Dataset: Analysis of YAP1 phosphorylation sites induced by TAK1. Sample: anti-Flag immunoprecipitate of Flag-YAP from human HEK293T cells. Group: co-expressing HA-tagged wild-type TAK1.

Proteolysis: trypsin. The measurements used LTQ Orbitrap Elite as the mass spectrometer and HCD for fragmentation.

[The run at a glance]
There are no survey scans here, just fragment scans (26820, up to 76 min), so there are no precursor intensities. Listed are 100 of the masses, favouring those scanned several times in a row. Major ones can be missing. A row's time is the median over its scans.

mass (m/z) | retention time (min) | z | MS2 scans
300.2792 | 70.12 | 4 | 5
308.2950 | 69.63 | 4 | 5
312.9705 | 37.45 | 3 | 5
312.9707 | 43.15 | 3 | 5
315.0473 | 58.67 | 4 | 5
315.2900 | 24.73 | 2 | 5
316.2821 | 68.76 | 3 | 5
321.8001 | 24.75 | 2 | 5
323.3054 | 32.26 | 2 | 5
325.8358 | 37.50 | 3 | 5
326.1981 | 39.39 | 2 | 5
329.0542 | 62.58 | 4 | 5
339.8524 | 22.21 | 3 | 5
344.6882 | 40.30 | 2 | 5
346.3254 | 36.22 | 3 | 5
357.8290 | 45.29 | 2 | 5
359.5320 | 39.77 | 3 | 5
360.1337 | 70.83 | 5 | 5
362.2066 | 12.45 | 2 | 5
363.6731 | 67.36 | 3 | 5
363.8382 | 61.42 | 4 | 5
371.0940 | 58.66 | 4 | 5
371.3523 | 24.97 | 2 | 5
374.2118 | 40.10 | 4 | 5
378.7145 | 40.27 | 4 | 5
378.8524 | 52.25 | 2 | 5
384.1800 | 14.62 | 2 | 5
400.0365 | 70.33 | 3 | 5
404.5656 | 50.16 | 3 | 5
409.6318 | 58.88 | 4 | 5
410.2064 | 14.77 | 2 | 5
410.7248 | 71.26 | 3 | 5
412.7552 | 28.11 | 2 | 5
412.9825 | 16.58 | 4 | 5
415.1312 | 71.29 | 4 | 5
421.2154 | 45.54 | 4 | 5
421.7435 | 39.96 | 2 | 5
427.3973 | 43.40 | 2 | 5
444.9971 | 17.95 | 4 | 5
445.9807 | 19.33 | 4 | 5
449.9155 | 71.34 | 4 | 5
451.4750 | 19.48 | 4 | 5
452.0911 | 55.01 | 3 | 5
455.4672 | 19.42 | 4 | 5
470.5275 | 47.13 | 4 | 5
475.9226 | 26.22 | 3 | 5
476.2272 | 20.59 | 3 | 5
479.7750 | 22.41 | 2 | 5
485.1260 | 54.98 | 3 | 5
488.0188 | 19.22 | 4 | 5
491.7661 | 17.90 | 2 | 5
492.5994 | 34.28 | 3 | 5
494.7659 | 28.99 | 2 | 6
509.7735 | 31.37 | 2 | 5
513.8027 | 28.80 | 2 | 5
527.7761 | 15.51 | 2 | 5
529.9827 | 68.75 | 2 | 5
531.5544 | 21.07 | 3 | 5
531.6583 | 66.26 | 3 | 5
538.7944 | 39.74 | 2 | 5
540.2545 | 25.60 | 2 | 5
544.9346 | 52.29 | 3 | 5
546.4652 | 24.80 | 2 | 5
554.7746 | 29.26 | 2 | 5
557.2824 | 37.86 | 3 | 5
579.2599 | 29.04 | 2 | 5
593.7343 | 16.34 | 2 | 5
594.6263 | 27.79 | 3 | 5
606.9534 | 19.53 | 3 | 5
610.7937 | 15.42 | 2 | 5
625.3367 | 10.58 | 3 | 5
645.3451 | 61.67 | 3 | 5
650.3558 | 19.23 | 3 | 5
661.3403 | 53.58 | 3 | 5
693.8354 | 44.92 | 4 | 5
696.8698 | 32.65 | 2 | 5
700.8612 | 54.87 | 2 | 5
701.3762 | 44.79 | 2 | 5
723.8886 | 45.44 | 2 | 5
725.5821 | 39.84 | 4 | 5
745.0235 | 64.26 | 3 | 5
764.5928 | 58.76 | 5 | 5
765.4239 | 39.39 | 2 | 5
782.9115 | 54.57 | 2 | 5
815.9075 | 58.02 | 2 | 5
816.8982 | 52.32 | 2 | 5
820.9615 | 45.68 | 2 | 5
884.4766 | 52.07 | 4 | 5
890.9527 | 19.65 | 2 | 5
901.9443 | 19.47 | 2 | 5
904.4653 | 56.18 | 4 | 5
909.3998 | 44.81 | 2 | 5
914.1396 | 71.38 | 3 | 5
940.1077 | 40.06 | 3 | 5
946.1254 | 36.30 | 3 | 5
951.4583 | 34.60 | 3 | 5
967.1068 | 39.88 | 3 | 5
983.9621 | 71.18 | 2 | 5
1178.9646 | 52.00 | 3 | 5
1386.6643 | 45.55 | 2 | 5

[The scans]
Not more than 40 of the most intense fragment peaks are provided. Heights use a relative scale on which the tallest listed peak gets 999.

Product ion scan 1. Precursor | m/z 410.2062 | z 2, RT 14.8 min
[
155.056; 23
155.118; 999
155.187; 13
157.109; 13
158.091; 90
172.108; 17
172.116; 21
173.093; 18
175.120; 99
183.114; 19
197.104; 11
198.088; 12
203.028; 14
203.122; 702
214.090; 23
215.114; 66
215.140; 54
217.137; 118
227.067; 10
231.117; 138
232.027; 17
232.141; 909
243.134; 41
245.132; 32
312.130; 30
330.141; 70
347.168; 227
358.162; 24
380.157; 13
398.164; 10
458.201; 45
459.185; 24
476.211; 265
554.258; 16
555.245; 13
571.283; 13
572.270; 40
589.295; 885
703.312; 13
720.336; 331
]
Suggested sequence: VMLEDGR
Conf.: 99%
Also possible: none
Source protein: Polyadenylate-binding protein 4 (PABPC4, Q13310)
Peak annotations: 175.120 = y1; 232.141 = y2; 347.168 = y3; 476.211 = y4; 589.295 = y5; 720.336 = y6; 231.117 = b2; 157.109 = y1-H2O; 158.091 = y1-NH3; 215.114 = y2-NH3; 330.141 = y3-NH3; 458.201 = y4-H2O; 459.185 = y4-NH3; 571.283 = y5-H2O; 572.270 = y5-NH3; 703.312 = y6-NH3; 203.122 = a2; 215.140 = internal-LE-CO; 217.137 = internal-ML-CO; 243.134 = internal-LE; 245.132 = internal-ML; 358.162 = internal-LED

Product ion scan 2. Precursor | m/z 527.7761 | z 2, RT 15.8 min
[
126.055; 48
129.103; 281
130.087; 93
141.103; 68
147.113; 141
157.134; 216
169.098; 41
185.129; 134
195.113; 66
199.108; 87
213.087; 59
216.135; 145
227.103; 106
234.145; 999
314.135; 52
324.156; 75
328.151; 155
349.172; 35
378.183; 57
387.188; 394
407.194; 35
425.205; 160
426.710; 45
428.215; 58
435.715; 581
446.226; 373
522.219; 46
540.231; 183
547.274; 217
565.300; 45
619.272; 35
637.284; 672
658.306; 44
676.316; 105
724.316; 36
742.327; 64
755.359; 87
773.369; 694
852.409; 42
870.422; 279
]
Suggested sequence: IAPPETPDSK
Conf.: 99%
Also possible: none
Source protein: Insulin-like growth factor 2 mRNA-binding protein 1 (IGF2BP1, Q9NZI8)
Peak annotations: 147.113 = y1; 234.145 = y2; 349.172 = y3; 446.226 = y4; 547.274 = y5; 676.316 = y6; 773.369 = y7; 387.188 = y7^2+; 870.422 = y8; 435.715 = y8^2+; 185.129 = b2; 129.103 = y1-H2O; 130.087 = y1-NH3; 216.135 = y2-H2O; 428.215 = y4-H2O; 658.306 = y6-H2O; 755.359 = y7-H2O; 378.183 = y7-H2O^2+; 852.409 = y8-H2O; 426.710 = y8-H2O^2+; 157.134 = a2; 141.103 = internal-AP-CO; 169.098 = internal-AP; 195.113 = internal-PP; 199.108 = internal-TP; 213.087 = internal-PD; 227.103 = internal-PE; 314.135 = internal-TPD; 324.156 = internal-PPE; 328.151 = internal-PET; 425.205 = internal-PPET; 540.231 = internal-PETPD; 637.284 = internal-PPETPD

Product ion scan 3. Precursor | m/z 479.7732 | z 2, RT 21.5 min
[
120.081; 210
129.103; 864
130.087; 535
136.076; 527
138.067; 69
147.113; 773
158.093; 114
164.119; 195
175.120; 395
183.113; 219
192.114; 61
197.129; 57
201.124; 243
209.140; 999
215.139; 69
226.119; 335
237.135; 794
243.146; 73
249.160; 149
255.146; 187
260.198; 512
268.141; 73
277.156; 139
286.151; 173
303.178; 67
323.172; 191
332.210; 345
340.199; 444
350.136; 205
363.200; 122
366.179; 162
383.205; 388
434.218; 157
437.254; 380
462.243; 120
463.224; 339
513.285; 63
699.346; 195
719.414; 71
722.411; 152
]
Suggested sequence: HVLYADIK
Conf.: 95%
Also possible: none
Source protein: Heterogeneous nuclear ribonucleoprotein M (HNRNPM, P52272)
Peak annotations: 147.113 = y1; 260.198 = y2; 722.411 = y6; 237.135 = b2; 513.285 = b4; 699.346 = b6; 129.103 = y1-H2O; 130.087 = y1-NH3; 332.210 = b3-H2O; 209.140 = a2; 249.160 = internal-LY-CO; 277.156 = internal-LY; 350.136 = internal-YAD; 463.224 = internal-LYAD; 136.076 = immonium Y

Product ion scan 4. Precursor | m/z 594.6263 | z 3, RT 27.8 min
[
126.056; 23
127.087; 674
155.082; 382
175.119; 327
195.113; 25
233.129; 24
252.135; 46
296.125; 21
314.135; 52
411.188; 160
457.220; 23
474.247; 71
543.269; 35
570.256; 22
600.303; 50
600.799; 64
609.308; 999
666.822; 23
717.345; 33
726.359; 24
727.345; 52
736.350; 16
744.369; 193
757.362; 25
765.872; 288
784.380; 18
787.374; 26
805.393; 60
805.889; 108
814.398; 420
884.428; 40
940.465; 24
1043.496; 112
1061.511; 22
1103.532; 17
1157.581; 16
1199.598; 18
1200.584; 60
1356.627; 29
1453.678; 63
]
Suggested sequence: GPPPTDPYGRPPPYDR
Conf.: 90%
Also possible: none
Source protein: Cleavage and polyadenylation specificity factor subunit 6 (CPSF6, Q16630)
Peak annotations: 175.119 = y1; 744.369 = y6; 609.308 = y10^2+; 666.822 = y11^2+; 717.345 = y12^2+; 765.872 = y13^2+; 814.398 = y14^2+; 543.269 = y14^3+; 155.082 = b2; 252.135 = b3; 726.359 = y6-H2O; 727.345 = y6-NH3; 940.465 = y8-NH3; 1103.532 = y9-NH3; 1199.598 = y10-H2O; 1200.584 = y10-NH3; 600.303 = y10-H2O^2+; 600.799 = y10-NH3^2+; 757.362 = y13-NH3^2+; 805.393 = y14-H2O^2+; 805.889 = y14-NH3^2+; 127.087 = a2; 195.113 = internal-PP; 296.125 = internal-PTD-H2O; 314.135 = internal-PTD; 411.188 = internal-PPTD; 474.247 = internal-PYGR; 570.256 = internal-PPPYD

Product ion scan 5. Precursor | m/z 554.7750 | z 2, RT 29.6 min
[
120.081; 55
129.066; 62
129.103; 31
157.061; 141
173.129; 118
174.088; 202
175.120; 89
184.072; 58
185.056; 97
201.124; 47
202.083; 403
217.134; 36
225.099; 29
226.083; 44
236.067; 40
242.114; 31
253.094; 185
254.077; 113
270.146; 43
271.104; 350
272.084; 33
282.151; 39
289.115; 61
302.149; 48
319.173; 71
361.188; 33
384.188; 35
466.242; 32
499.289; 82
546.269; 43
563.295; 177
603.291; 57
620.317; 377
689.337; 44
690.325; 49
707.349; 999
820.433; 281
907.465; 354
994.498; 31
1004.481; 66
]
Suggested sequence: NSSISGPFGSR
Conf.: 99%
Also possible: none
Source protein: Periodic tryptophan protein 1 homolog (PWP1, Q13610)
Peak annotations: 175.120 = y1; 319.173 = y3; 466.242 = y4; 563.295 = y5; 282.151 = y5^2+; 620.317 = y6; 707.349 = y7; 820.433 = y8; 907.465 = y9; 994.498 = y10; 202.083 = b2; 289.115 = b3; 302.149 = y3-NH3; 603.291 = y6-NH3; 689.337 = y7-H2O; 690.325 = y7-NH3; 184.072 = b2-H2O; 185.056 = b2-NH3; 271.104 = b3-H2O; 384.188 = b4-H2O; 174.088 = a2; 173.129 = internal-SI-CO; 201.124 = internal-SI; 242.114 = internal-SGP; 120.081 = immonium F

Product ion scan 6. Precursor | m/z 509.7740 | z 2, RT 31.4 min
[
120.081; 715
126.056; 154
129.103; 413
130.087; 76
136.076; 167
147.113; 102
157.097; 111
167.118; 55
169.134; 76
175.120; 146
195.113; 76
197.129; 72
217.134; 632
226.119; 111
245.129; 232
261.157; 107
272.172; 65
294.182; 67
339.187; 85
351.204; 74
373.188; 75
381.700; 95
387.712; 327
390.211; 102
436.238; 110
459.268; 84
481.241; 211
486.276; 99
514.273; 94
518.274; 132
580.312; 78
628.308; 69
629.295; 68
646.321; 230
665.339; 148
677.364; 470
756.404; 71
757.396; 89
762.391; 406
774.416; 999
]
Suggested sequence: FPPPVGYNK
Conf.: 99%
Also possible: none
Source protein: Fragile X messenger ribonucleoprotein 1 (FMR1, Q06787)
Peak annotations: 147.113 = y1; 261.157 = y2; 481.241 = y4; 580.312 = y5; 677.364 = y6; 339.187 = y6^2+; 774.416 = y7; 387.712 = y7^2+; 436.238 = y8^2+; 245.129 = b2; 129.103 = y1-H2O; 130.087 = y1-NH3; 757.396 = y7-NH3; 217.134 = a2; 157.097 = internal-VG; 167.118 = internal-PP-CO; 169.134 = internal-PV-CO; 195.113 = internal-PP; 197.129 = internal-PV; 294.182 = internal-PPV; 351.204 = internal-PPVG; 628.308 = internal-PPVGYN; 120.081 = immonium F; 136.076 = immonium Y

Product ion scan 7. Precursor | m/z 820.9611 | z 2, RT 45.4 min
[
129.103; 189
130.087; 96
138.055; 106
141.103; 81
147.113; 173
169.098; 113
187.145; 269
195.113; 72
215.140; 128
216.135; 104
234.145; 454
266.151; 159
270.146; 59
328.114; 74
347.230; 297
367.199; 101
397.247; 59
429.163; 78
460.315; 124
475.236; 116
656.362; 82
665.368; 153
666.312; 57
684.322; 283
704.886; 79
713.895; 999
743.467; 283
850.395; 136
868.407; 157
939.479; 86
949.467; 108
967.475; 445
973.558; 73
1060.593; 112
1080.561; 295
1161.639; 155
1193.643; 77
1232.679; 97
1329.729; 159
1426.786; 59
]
Suggested sequence: TLPPATSTEPSVILSK
Conf.: 99%
Also possible: none
Source protein: Protein LYRIC (MTDH, Q86UE4)
Peak annotations: 147.113 = y1; 234.145 = y2; 347.230 = y3; 460.315 = y4; 743.467 = y7; 973.558 = y9; 1060.593 = y10; 1161.639 = y11; 1232.679 = y12; 1329.729 = y13; 665.368 = y13^2+; 1426.786 = y14; 713.895 = y14^2+; 215.140 = b2; 129.103 = y1-H2O; 130.087 = y1-NH3; 216.135 = y2-H2O; 656.362 = y13-H2O^2+; 704.886 = y14-H2O^2+; 187.145 = a2; 141.103 = internal-PA-CO; 169.098 = internal-PA; 195.113 = internal-PP; 266.151 = internal-PPA; 270.146 = internal-PAT; 367.199 = internal-PPAT; 397.247 = internal-PSVI

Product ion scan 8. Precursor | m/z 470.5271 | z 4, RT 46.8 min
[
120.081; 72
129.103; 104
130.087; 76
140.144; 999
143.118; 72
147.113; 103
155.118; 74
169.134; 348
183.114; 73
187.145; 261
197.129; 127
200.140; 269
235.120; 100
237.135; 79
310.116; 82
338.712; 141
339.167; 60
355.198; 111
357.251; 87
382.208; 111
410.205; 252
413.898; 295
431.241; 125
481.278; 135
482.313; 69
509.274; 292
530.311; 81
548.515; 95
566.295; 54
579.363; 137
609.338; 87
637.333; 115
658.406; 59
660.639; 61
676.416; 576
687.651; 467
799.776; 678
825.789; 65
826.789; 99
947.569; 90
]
Suggested sequence: NLPPSGAVPVTGIPPHVVK
Conf.: 90%
Also possible: none
Source protein: Ras GTPase-activating protein-binding protein 1 (G3BP1, Q13283)
Peak annotations: 147.113 = y1; 482.313 = y4; 579.363 = y5; 676.416 = y6; 338.712 = y6^2+; 947.569 = y9; 509.274 = b5; 566.295 = b6; 637.333 = b7; 129.103 = y1-H2O; 130.087 = y1-NH3; 200.140 = a2; 481.278 = a5; 609.338 = a7; 339.167 = internal-PPSG; 355.198 = internal-PVTG; 410.205 = internal-PPSGA; 431.241 = internal-PPHV; 530.311 = internal-PPHVV

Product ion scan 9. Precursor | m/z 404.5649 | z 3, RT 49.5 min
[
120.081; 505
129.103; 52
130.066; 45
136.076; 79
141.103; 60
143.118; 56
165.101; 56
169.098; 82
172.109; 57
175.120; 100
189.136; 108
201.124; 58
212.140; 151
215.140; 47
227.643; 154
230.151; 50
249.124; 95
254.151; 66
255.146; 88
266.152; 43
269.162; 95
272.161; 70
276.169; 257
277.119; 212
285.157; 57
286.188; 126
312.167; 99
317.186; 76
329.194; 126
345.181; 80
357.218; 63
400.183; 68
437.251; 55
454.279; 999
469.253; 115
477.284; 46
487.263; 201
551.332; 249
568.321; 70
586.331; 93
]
Suggested sequence: NGIDILVGTPGR
Conf.: 99%
Also possible: none
Source protein: Nucleolar RNA helicase 2 (DDX21, Q9NR30) (or a close relative)
Peak annotations: 175.120 = y1; 329.194 = y3; 165.101 = y3^2+; 487.263 = y5; 586.331 = y6; 285.157 = b3; 400.183 = b4; 312.167 = y3-NH3; 469.253 = y5-H2O; 568.321 = y6-H2O

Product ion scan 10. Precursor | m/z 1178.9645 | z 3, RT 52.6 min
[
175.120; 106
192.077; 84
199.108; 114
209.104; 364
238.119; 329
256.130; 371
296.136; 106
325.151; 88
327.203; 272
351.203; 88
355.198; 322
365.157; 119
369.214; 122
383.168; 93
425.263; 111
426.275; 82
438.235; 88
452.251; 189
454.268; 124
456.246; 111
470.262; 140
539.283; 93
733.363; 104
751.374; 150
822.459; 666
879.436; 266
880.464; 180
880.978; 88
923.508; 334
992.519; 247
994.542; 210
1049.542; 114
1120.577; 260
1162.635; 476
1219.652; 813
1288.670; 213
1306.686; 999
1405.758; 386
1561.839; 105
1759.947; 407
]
Suggested sequence: AHSSPASLQLGAVSPGTLTPTGVVSGPAATPTAQHLR
Conf.: 98%
Also possible: none
Source protein: Transcriptional coactivator YAP1 (YAP1, P46937)
Peak annotations: 175.120 = y1; 425.263 = y3; 822.459 = y7; 923.508 = y8; 994.542 = y9; 1162.635 = y11; 1405.758 = y14; 1561.839 = y16; 1759.947 = y18; 209.104 = b2; 296.136 = b3; 383.168 = b4; 751.374 = b8; 879.436 = b9; 992.519 = b10; 1049.542 = b11; 1120.577 = b12; 1219.652 = b13; 1306.686 = b14; 365.157 = b4-H2O; 733.363 = b8-H2O; 1288.670 = b14-H2O; 199.108 = internal-TP; 238.119 = internal-SPA-H2O; 256.130 = internal-SPA; 355.198 = internal-AVSP; 369.214 = internal-PASL; 438.235 = internal-PAATP; 454.268 = internal-PTGVV; 470.262 = internal-PGTLT; 539.283 = internal-PAATPT

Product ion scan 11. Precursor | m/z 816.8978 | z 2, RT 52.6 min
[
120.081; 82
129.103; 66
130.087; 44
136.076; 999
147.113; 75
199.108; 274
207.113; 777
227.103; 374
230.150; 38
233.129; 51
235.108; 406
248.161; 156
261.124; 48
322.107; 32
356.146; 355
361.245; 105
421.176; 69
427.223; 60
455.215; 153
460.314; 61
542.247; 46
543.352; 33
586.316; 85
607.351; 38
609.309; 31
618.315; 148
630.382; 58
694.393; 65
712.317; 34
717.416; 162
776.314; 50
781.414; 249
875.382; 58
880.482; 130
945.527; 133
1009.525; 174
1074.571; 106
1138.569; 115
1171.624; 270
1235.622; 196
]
Suggested sequence: SFYPEEVSSM(+15.99)VLTK
Conf.: 99%
Also possible: none
Source protein: Heat shock cognate 71 kDa protein (HSPA8, P11142)
Peak annotations: 147.113 = y1; 248.161 = y2; 361.245 = y3; 460.314 = y4; 607.351 = y5; 781.414 = y7; 880.482 = y8; 1009.525 = y9; 1138.569 = y10; 1235.622 = y11; 618.315 = y11^2+; 235.108 = b2; 129.103 = y1-H2O; 130.087 = y1-NH3; 230.150 = y2-H2O; 543.352 = y5-CH4SO; 630.382 = y6-CH4SO; 717.416 = y7-CH4SO; 945.527 = y9-CH4SO; 1074.571 = y10-CH4SO; 1171.624 = y11-CH4SO; 586.316 = y11-CH4SO^2+; 609.309 = y11-H2O^2+; 207.113 = a2; 199.108 = internal-PE-CO; 227.103 = internal-PE; 233.129 = internal-YP-CO; 261.124 = internal-YP; 322.107 = internal-SSM(+15.99); 356.146 = internal-PEE; 421.176 = internal-VSSM(+15.99); 455.215 = internal-PEEV; 542.247 = internal-PEEVS; 120.081 = immonium F; 136.076 = immonium Y

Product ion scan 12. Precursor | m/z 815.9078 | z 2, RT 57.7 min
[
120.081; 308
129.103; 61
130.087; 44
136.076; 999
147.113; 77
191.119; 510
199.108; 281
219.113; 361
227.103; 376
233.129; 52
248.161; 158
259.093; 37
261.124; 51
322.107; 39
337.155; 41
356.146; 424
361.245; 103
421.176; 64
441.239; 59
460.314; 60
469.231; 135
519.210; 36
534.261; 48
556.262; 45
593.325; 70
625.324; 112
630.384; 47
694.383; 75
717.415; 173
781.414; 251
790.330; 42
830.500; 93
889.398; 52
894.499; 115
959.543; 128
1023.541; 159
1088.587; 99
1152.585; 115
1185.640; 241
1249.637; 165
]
Suggested sequence: AFYPEEISSM(+15.99)VLTK
Conf.: 99%
Also possible: none
Source protein: Heat shock 70 kDa protein 1A (HSPA1A, P0DMV8) (or a close relative)
Peak annotations: 147.113 = y1; 248.161 = y2; 361.245 = y3; 460.314 = y4; 694.383 = y6; 781.414 = y7; 894.499 = y8; 1023.541 = y9; 1152.585 = y10; 1249.637 = y11; 625.324 = y11^2+; 219.113 = b2; 129.103 = y1-H2O; 130.087 = y1-NH3; 630.384 = y6-CH4SO; 717.415 = y7-CH4SO; 830.500 = y8-CH4SO; 959.543 = y9-CH4SO; 1088.587 = y10-CH4SO; 1185.640 = y11-CH4SO; 593.325 = y11-CH4SO^2+; 191.119 = a2; 199.108 = internal-PE-CO; 227.103 = internal-PE; 233.129 = internal-YP-CO; 259.093 = internal-EE; 261.124 = internal-YP; 322.107 = internal-SSM(+15.99); 356.146 = internal-PEE; 421.176 = internal-SSM(+15.99)V; 469.231 = internal-PEEI; 519.210 = internal-YPEE; 556.262 = internal-PEEIS; 120.081 = immonium F; 136.076 = immonium Y

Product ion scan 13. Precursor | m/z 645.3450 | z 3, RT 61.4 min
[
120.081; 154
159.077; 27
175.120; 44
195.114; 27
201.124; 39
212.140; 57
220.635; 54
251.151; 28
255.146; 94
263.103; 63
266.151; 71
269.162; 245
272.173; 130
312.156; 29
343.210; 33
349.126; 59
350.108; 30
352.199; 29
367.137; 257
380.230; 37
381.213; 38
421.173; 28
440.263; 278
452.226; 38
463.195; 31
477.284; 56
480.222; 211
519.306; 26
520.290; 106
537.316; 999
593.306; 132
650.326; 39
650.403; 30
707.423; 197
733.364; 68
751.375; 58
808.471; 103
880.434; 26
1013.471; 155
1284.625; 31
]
Suggested sequence: DNHLLGTFDLTGIPPAPR
Conf.: 99%
Also possible: none
Source protein: Endoplasmic reticulum chaperone BiP (HSPA5, P11021)
Peak annotations: 175.120 = y1; 272.173 = y2; 343.210 = y3; 440.263 = y4; 220.635 = y4^2+; 537.316 = y5; 269.162 = y5^2+; 650.403 = y6; 707.423 = y7; 808.471 = y8; 367.137 = b3; 480.222 = b4; 593.306 = b5; 650.326 = b6; 751.375 = b7; 1013.471 = b9; 1284.625 = b12; 255.146 = y2-NH3; 520.290 = y5-NH3; 349.126 = b3-H2O; 350.108 = b3-NH3; 463.195 = b4-NH3; 733.364 = b7-H2O; 880.434 = b8-H2O; 452.226 = a4; 159.077 = internal-GT; 195.114 = internal-PP; 251.151 = internal-HL; 263.103 = internal-FD; 266.151 = internal-PPA; 421.173 = internal-GTFD; 120.081 = immonium F

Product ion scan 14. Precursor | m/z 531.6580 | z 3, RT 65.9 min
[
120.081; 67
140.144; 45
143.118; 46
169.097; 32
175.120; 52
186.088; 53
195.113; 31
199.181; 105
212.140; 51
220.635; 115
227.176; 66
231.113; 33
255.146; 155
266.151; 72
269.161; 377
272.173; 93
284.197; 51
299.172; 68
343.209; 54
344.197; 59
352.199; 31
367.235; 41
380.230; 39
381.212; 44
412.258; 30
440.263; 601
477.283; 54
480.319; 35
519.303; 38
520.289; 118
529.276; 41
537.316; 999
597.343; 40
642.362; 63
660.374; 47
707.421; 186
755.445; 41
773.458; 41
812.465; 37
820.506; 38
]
Suggested sequence: LLGQFTLIGIPPAPR
Conf.: 99%
Also possible: none
Source protein: Stress-70 protein, mitochondrial (HSPA9, P38646)
Peak annotations: 175.120 = y1; 272.173 = y2; 343.209 = y3; 440.263 = y4; 220.635 = y4^2+; 537.316 = y5; 269.161 = y5^2+; 707.421 = y7; 820.506 = y8; 227.176 = b2; 284.197 = b3; 412.258 = b4; 660.374 = b6; 773.458 = b7; 255.146 = y2-NH3; 520.289 = y5-NH3; 642.362 = b6-H2O; 755.445 = b7-H2O; 199.181 = a2; 169.097 = internal-PA; 186.088 = internal-GQ; 195.113 = internal-PP; 266.151 = internal-PPA; 299.172 = internal-LGQ; 120.081 = immonium F

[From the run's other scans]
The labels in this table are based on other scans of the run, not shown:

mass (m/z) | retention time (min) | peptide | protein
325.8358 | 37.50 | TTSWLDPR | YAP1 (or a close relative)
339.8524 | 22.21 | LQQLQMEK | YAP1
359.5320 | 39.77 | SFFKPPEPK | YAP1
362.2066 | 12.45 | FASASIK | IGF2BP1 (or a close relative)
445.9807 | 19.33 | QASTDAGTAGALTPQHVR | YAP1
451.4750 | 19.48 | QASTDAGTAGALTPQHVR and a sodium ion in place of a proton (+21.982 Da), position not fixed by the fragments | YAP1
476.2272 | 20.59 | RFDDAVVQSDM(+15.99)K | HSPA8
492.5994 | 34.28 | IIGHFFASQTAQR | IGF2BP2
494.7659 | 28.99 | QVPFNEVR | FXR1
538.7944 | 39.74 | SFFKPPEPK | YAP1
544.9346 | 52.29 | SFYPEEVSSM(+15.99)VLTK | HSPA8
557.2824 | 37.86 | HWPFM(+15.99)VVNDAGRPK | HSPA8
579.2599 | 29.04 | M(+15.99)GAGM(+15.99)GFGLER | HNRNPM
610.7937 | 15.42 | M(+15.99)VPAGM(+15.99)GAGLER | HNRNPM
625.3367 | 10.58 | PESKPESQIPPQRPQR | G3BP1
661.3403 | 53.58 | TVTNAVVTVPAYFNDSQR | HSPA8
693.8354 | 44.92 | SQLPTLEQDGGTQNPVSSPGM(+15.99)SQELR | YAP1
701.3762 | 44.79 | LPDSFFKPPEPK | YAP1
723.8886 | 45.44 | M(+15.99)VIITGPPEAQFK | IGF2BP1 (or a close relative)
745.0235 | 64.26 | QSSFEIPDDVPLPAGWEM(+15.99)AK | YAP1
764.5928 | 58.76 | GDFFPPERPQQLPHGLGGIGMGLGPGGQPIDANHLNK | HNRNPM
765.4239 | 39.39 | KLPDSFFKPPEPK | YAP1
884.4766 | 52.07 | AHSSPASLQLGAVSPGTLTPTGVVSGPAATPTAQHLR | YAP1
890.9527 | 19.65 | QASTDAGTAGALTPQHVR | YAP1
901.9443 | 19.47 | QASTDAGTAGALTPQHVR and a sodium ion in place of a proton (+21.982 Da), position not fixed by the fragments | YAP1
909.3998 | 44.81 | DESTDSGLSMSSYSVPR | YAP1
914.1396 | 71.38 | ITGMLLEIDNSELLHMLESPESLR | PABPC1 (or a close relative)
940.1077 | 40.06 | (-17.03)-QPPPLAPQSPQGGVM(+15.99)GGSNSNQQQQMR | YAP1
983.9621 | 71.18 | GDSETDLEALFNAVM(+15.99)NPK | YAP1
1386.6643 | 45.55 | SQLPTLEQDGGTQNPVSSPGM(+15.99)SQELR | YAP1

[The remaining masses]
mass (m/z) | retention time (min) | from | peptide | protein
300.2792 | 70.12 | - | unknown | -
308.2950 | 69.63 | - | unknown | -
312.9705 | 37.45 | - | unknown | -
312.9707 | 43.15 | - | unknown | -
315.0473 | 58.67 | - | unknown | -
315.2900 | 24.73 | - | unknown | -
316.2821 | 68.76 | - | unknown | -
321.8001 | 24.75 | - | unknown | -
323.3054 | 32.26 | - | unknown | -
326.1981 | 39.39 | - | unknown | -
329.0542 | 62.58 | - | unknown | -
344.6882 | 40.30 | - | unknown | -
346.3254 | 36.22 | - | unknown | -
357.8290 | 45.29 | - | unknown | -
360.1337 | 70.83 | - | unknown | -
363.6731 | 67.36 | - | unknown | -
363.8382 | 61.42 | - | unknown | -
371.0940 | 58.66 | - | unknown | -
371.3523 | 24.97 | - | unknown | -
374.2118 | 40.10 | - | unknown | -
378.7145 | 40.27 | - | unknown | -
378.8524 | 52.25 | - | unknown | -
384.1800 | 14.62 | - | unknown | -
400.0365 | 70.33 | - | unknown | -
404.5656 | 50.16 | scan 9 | NGIDILVGTPGR | DDX21 (or a close relative)
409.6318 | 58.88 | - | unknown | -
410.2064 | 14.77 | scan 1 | VMLEDGR | PABPC4
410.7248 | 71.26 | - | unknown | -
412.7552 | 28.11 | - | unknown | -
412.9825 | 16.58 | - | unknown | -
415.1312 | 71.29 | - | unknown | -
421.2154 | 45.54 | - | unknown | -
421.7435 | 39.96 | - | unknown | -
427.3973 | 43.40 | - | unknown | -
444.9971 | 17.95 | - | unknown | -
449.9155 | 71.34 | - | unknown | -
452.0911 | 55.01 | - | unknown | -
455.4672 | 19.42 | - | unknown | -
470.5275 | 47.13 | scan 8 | NLPPSGAVPVTGIPPHVVK | G3BP1
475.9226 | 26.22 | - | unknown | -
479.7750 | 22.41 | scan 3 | HVLYADIK | HNRNPM
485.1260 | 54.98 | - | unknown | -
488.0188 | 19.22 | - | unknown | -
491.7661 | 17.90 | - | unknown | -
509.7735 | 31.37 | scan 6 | FPPPVGYNK | FMR1
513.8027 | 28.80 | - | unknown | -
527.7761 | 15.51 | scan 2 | IAPPETPDSK | IGF2BP1
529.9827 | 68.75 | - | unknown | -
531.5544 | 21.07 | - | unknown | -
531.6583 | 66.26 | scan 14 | LLGQFTLIGIPPAPR | HSPA9
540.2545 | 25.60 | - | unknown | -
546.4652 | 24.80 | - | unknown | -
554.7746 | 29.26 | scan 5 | NSSISGPFGSR | PWP1
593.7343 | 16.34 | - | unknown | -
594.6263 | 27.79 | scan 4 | GPPPTDPYGRPPPYDR | CPSF6
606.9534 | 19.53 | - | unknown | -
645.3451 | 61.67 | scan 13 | DNHLLGTFDLTGIPPAPR | HSPA5
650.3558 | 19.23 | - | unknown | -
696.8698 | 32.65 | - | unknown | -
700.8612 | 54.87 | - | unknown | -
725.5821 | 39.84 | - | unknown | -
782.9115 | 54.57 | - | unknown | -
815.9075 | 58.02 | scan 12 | AFYPEEISSM(+15.99)VLTK | HSPA1A (or a close relative)
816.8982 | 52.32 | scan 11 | SFYPEEVSSM(+15.99)VLTK | HSPA8
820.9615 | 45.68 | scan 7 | TLPPATSTEPSVILSK | MTDH
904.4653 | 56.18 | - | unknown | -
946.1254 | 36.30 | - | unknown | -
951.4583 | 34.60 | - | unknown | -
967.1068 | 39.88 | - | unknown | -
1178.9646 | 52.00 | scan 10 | AHSSPASLQLGAVSPGTLTPTGVVSGPAATPTAQHLR | YAP1

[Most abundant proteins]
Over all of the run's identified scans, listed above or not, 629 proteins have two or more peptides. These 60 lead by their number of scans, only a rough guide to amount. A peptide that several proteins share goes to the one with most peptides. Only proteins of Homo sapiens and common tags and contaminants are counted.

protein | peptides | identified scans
Transcriptional coactivator YAP1 (YAP1, P46937) | 175 | 1306
Ras GTPase-activating protein-binding protein 1 (G3BP1, Q13283) | 64 | 418
Heat shock 70 kDa protein 1A (HSPA1A, P0DMV8) | 97 | 416
Heterogeneous nuclear ribonucleoprotein M (HNRNPM, P52272) | 61 | 340
Heat shock cognate 71 kDa protein (HSPA8, P11142) | 53 | 299
Polyadenylate-binding protein 1 (PABPC1, P11940) | 63 | 230
Insulin-like growth factor 2 mRNA-binding protein 1 (IGF2BP1, Q9NZI8) | 53 | 179
Probable ATP-dependent RNA helicase DDX5 (DDX5, P17844) | 55 | 171
RNA-binding protein FXR1 (FXR1, P51114) | 48 | 159
Endoplasmic reticulum chaperone BiP (HSPA5, P11021) | 43 | 154
GTP-binding protein 4 (GTPBP4, Q9BZE4) | 55 | 128
Stress-70 protein, mitochondrial (HSPA9, P38646) | 44 | 126
Keratin, type I cytoskeletal 10 (KRT10, P13645), a common contaminant | 41 | 123
Keratin, type II cytoskeletal 2 epidermal (KRT2, P35908), a common contaminant | 55 | 113
ATP-dependent RNA helicase DDX3X (DDX3X, O00571) | 37 | 112
Lamina-associated polypeptide 2, isoform alpha (TMPO, P42166) | 40 | 105
Trypsin (P00761, Sus scrofa), a common contaminant | 29 | 103
Keratin, type II cytoskeletal 1 (KRT1, P04264), a common contaminant | 42 | 99
ATP-binding cassette sub-family F member 2 (ABCF2, Q9UG63) | 37 | 95
RNA-binding protein 14 (RBM14, Q96PK6) | 36 | 91
Probable ATP-dependent RNA helicase DDX17 (DDX17, Q92841) | 30 | 88
Polyadenylate-binding protein 4 (PABPC4, Q13310) | 39 | 86
ATP-dependent RNA helicase A (DHX9, Q08211) | 43 | 77
ATP-dependent RNA helicase DDX18 (DDX18, Q9NVP1) | 32 | 77
Ras GTPase-activating protein-binding protein 2 (G3BP2, Q9UN86) | 23 | 75
Nucleolin (NCL, P19338) | 39 | 73
RNA-binding protein 39 (RBM39, Q14498) | 30 | 73
Guanine nucleotide-binding protein-like 3 (GNL3, Q9BVP2) | 29 | 73
X-ray repair cross-complementing protein 6 (XRCC6, P12956) | 35 | 72
Insulin-like growth factor 2 mRNA-binding protein 2 (IGF2BP2, Q9Y6M1) | 32 | 72
Heterogeneous nuclear ribonucleoprotein Q (SYNCRIP, O60506) | 30 | 71
Fragile X messenger ribonucleoprotein 1 (FMR1, Q06787) | 28 | 70
Ribosomal L1 domain-containing protein 1 (RSL1D1, O76021) | 29 | 69
FMR1-interacting protein NUFIP2 (NUFIP2, Q7Z417) | 27 | 69
Albumin (ALB, P02769, Bos taurus), a common contaminant | 26 | 69
Protein LYRIC (MTDH, Q86UE4) | 28 | 68
Insulin-like growth factor 2 mRNA-binding protein 3 (IGF2BP3, O00425) | 25 | 68
Heterogeneous nuclear ribonucleoprotein R (HNRNPR, O43390) | 24 | 66
Eukaryotic translation initiation factor 3 subunit L (EIF3L, Q9Y262) | 32 | 65
Pumilio homolog 3 (PUM3, Q15397) | 29 | 63
Signal recognition particle subunit SRP68 (SRP68, Q9UHB9) | 33 | 61
Keratin, type I cytoskeletal 9 (KRT9, P35527), a common contaminant | 28 | 60
Cleavage and polyadenylation specificity factor subunit 6 (CPSF6, Q16630) | 14 | 58
Arginine--tRNA ligase, cytoplasmic (RARS1, P54136) | 35 | 57
Lysine--tRNA ligase (KARS1, Q15046) | 25 | 55
Pescadillo homolog (PES1, O00541) | 25 | 55
Myb-binding protein 1A (MYBBP1A, Q9BQG0) | 36 | 54
Heterogeneous nuclear ribonucleoprotein K (HNRNPK, P61978) | 16 | 54
ATP-dependent DNA helicase DDX31 (DDX31, Q9H8H2) | 33 | 53
La-related protein 7 (LARP7, Q4G0J3) | 26 | 50
Protein PALS1 (PALS1, Q8N3R9) | 31 | 49
Nucleolar protein 56 (NOP56, O00567) | 29 | 49
Signal recognition particle subunit SRP72 (SRP72, O76094) | 26 | 49
Actin nucleation-promoting factor WASL (WASL, O00401) | 22 | 49
Nucleolar RNA helicase 2 (DDX21, Q9NR30) | 29 | 47
YTH domain-containing family protein 2 (YTHDF2, Q9Y5A9) | 20 | 47
SPATS2-like protein (SPATS2L, Q9NUQ6) | 24 | 46
Heterochromatin protein 1-binding protein 3 (HP1BP3, Q5SSJ5) | 23 | 45
Heterogeneous nuclear ribonucleoprotein L (HNRNPL, P14866) | 17 | 45
Serine/threonine-protein kinase MARK2 (MARK2, Q7KZI7) | 29 | 44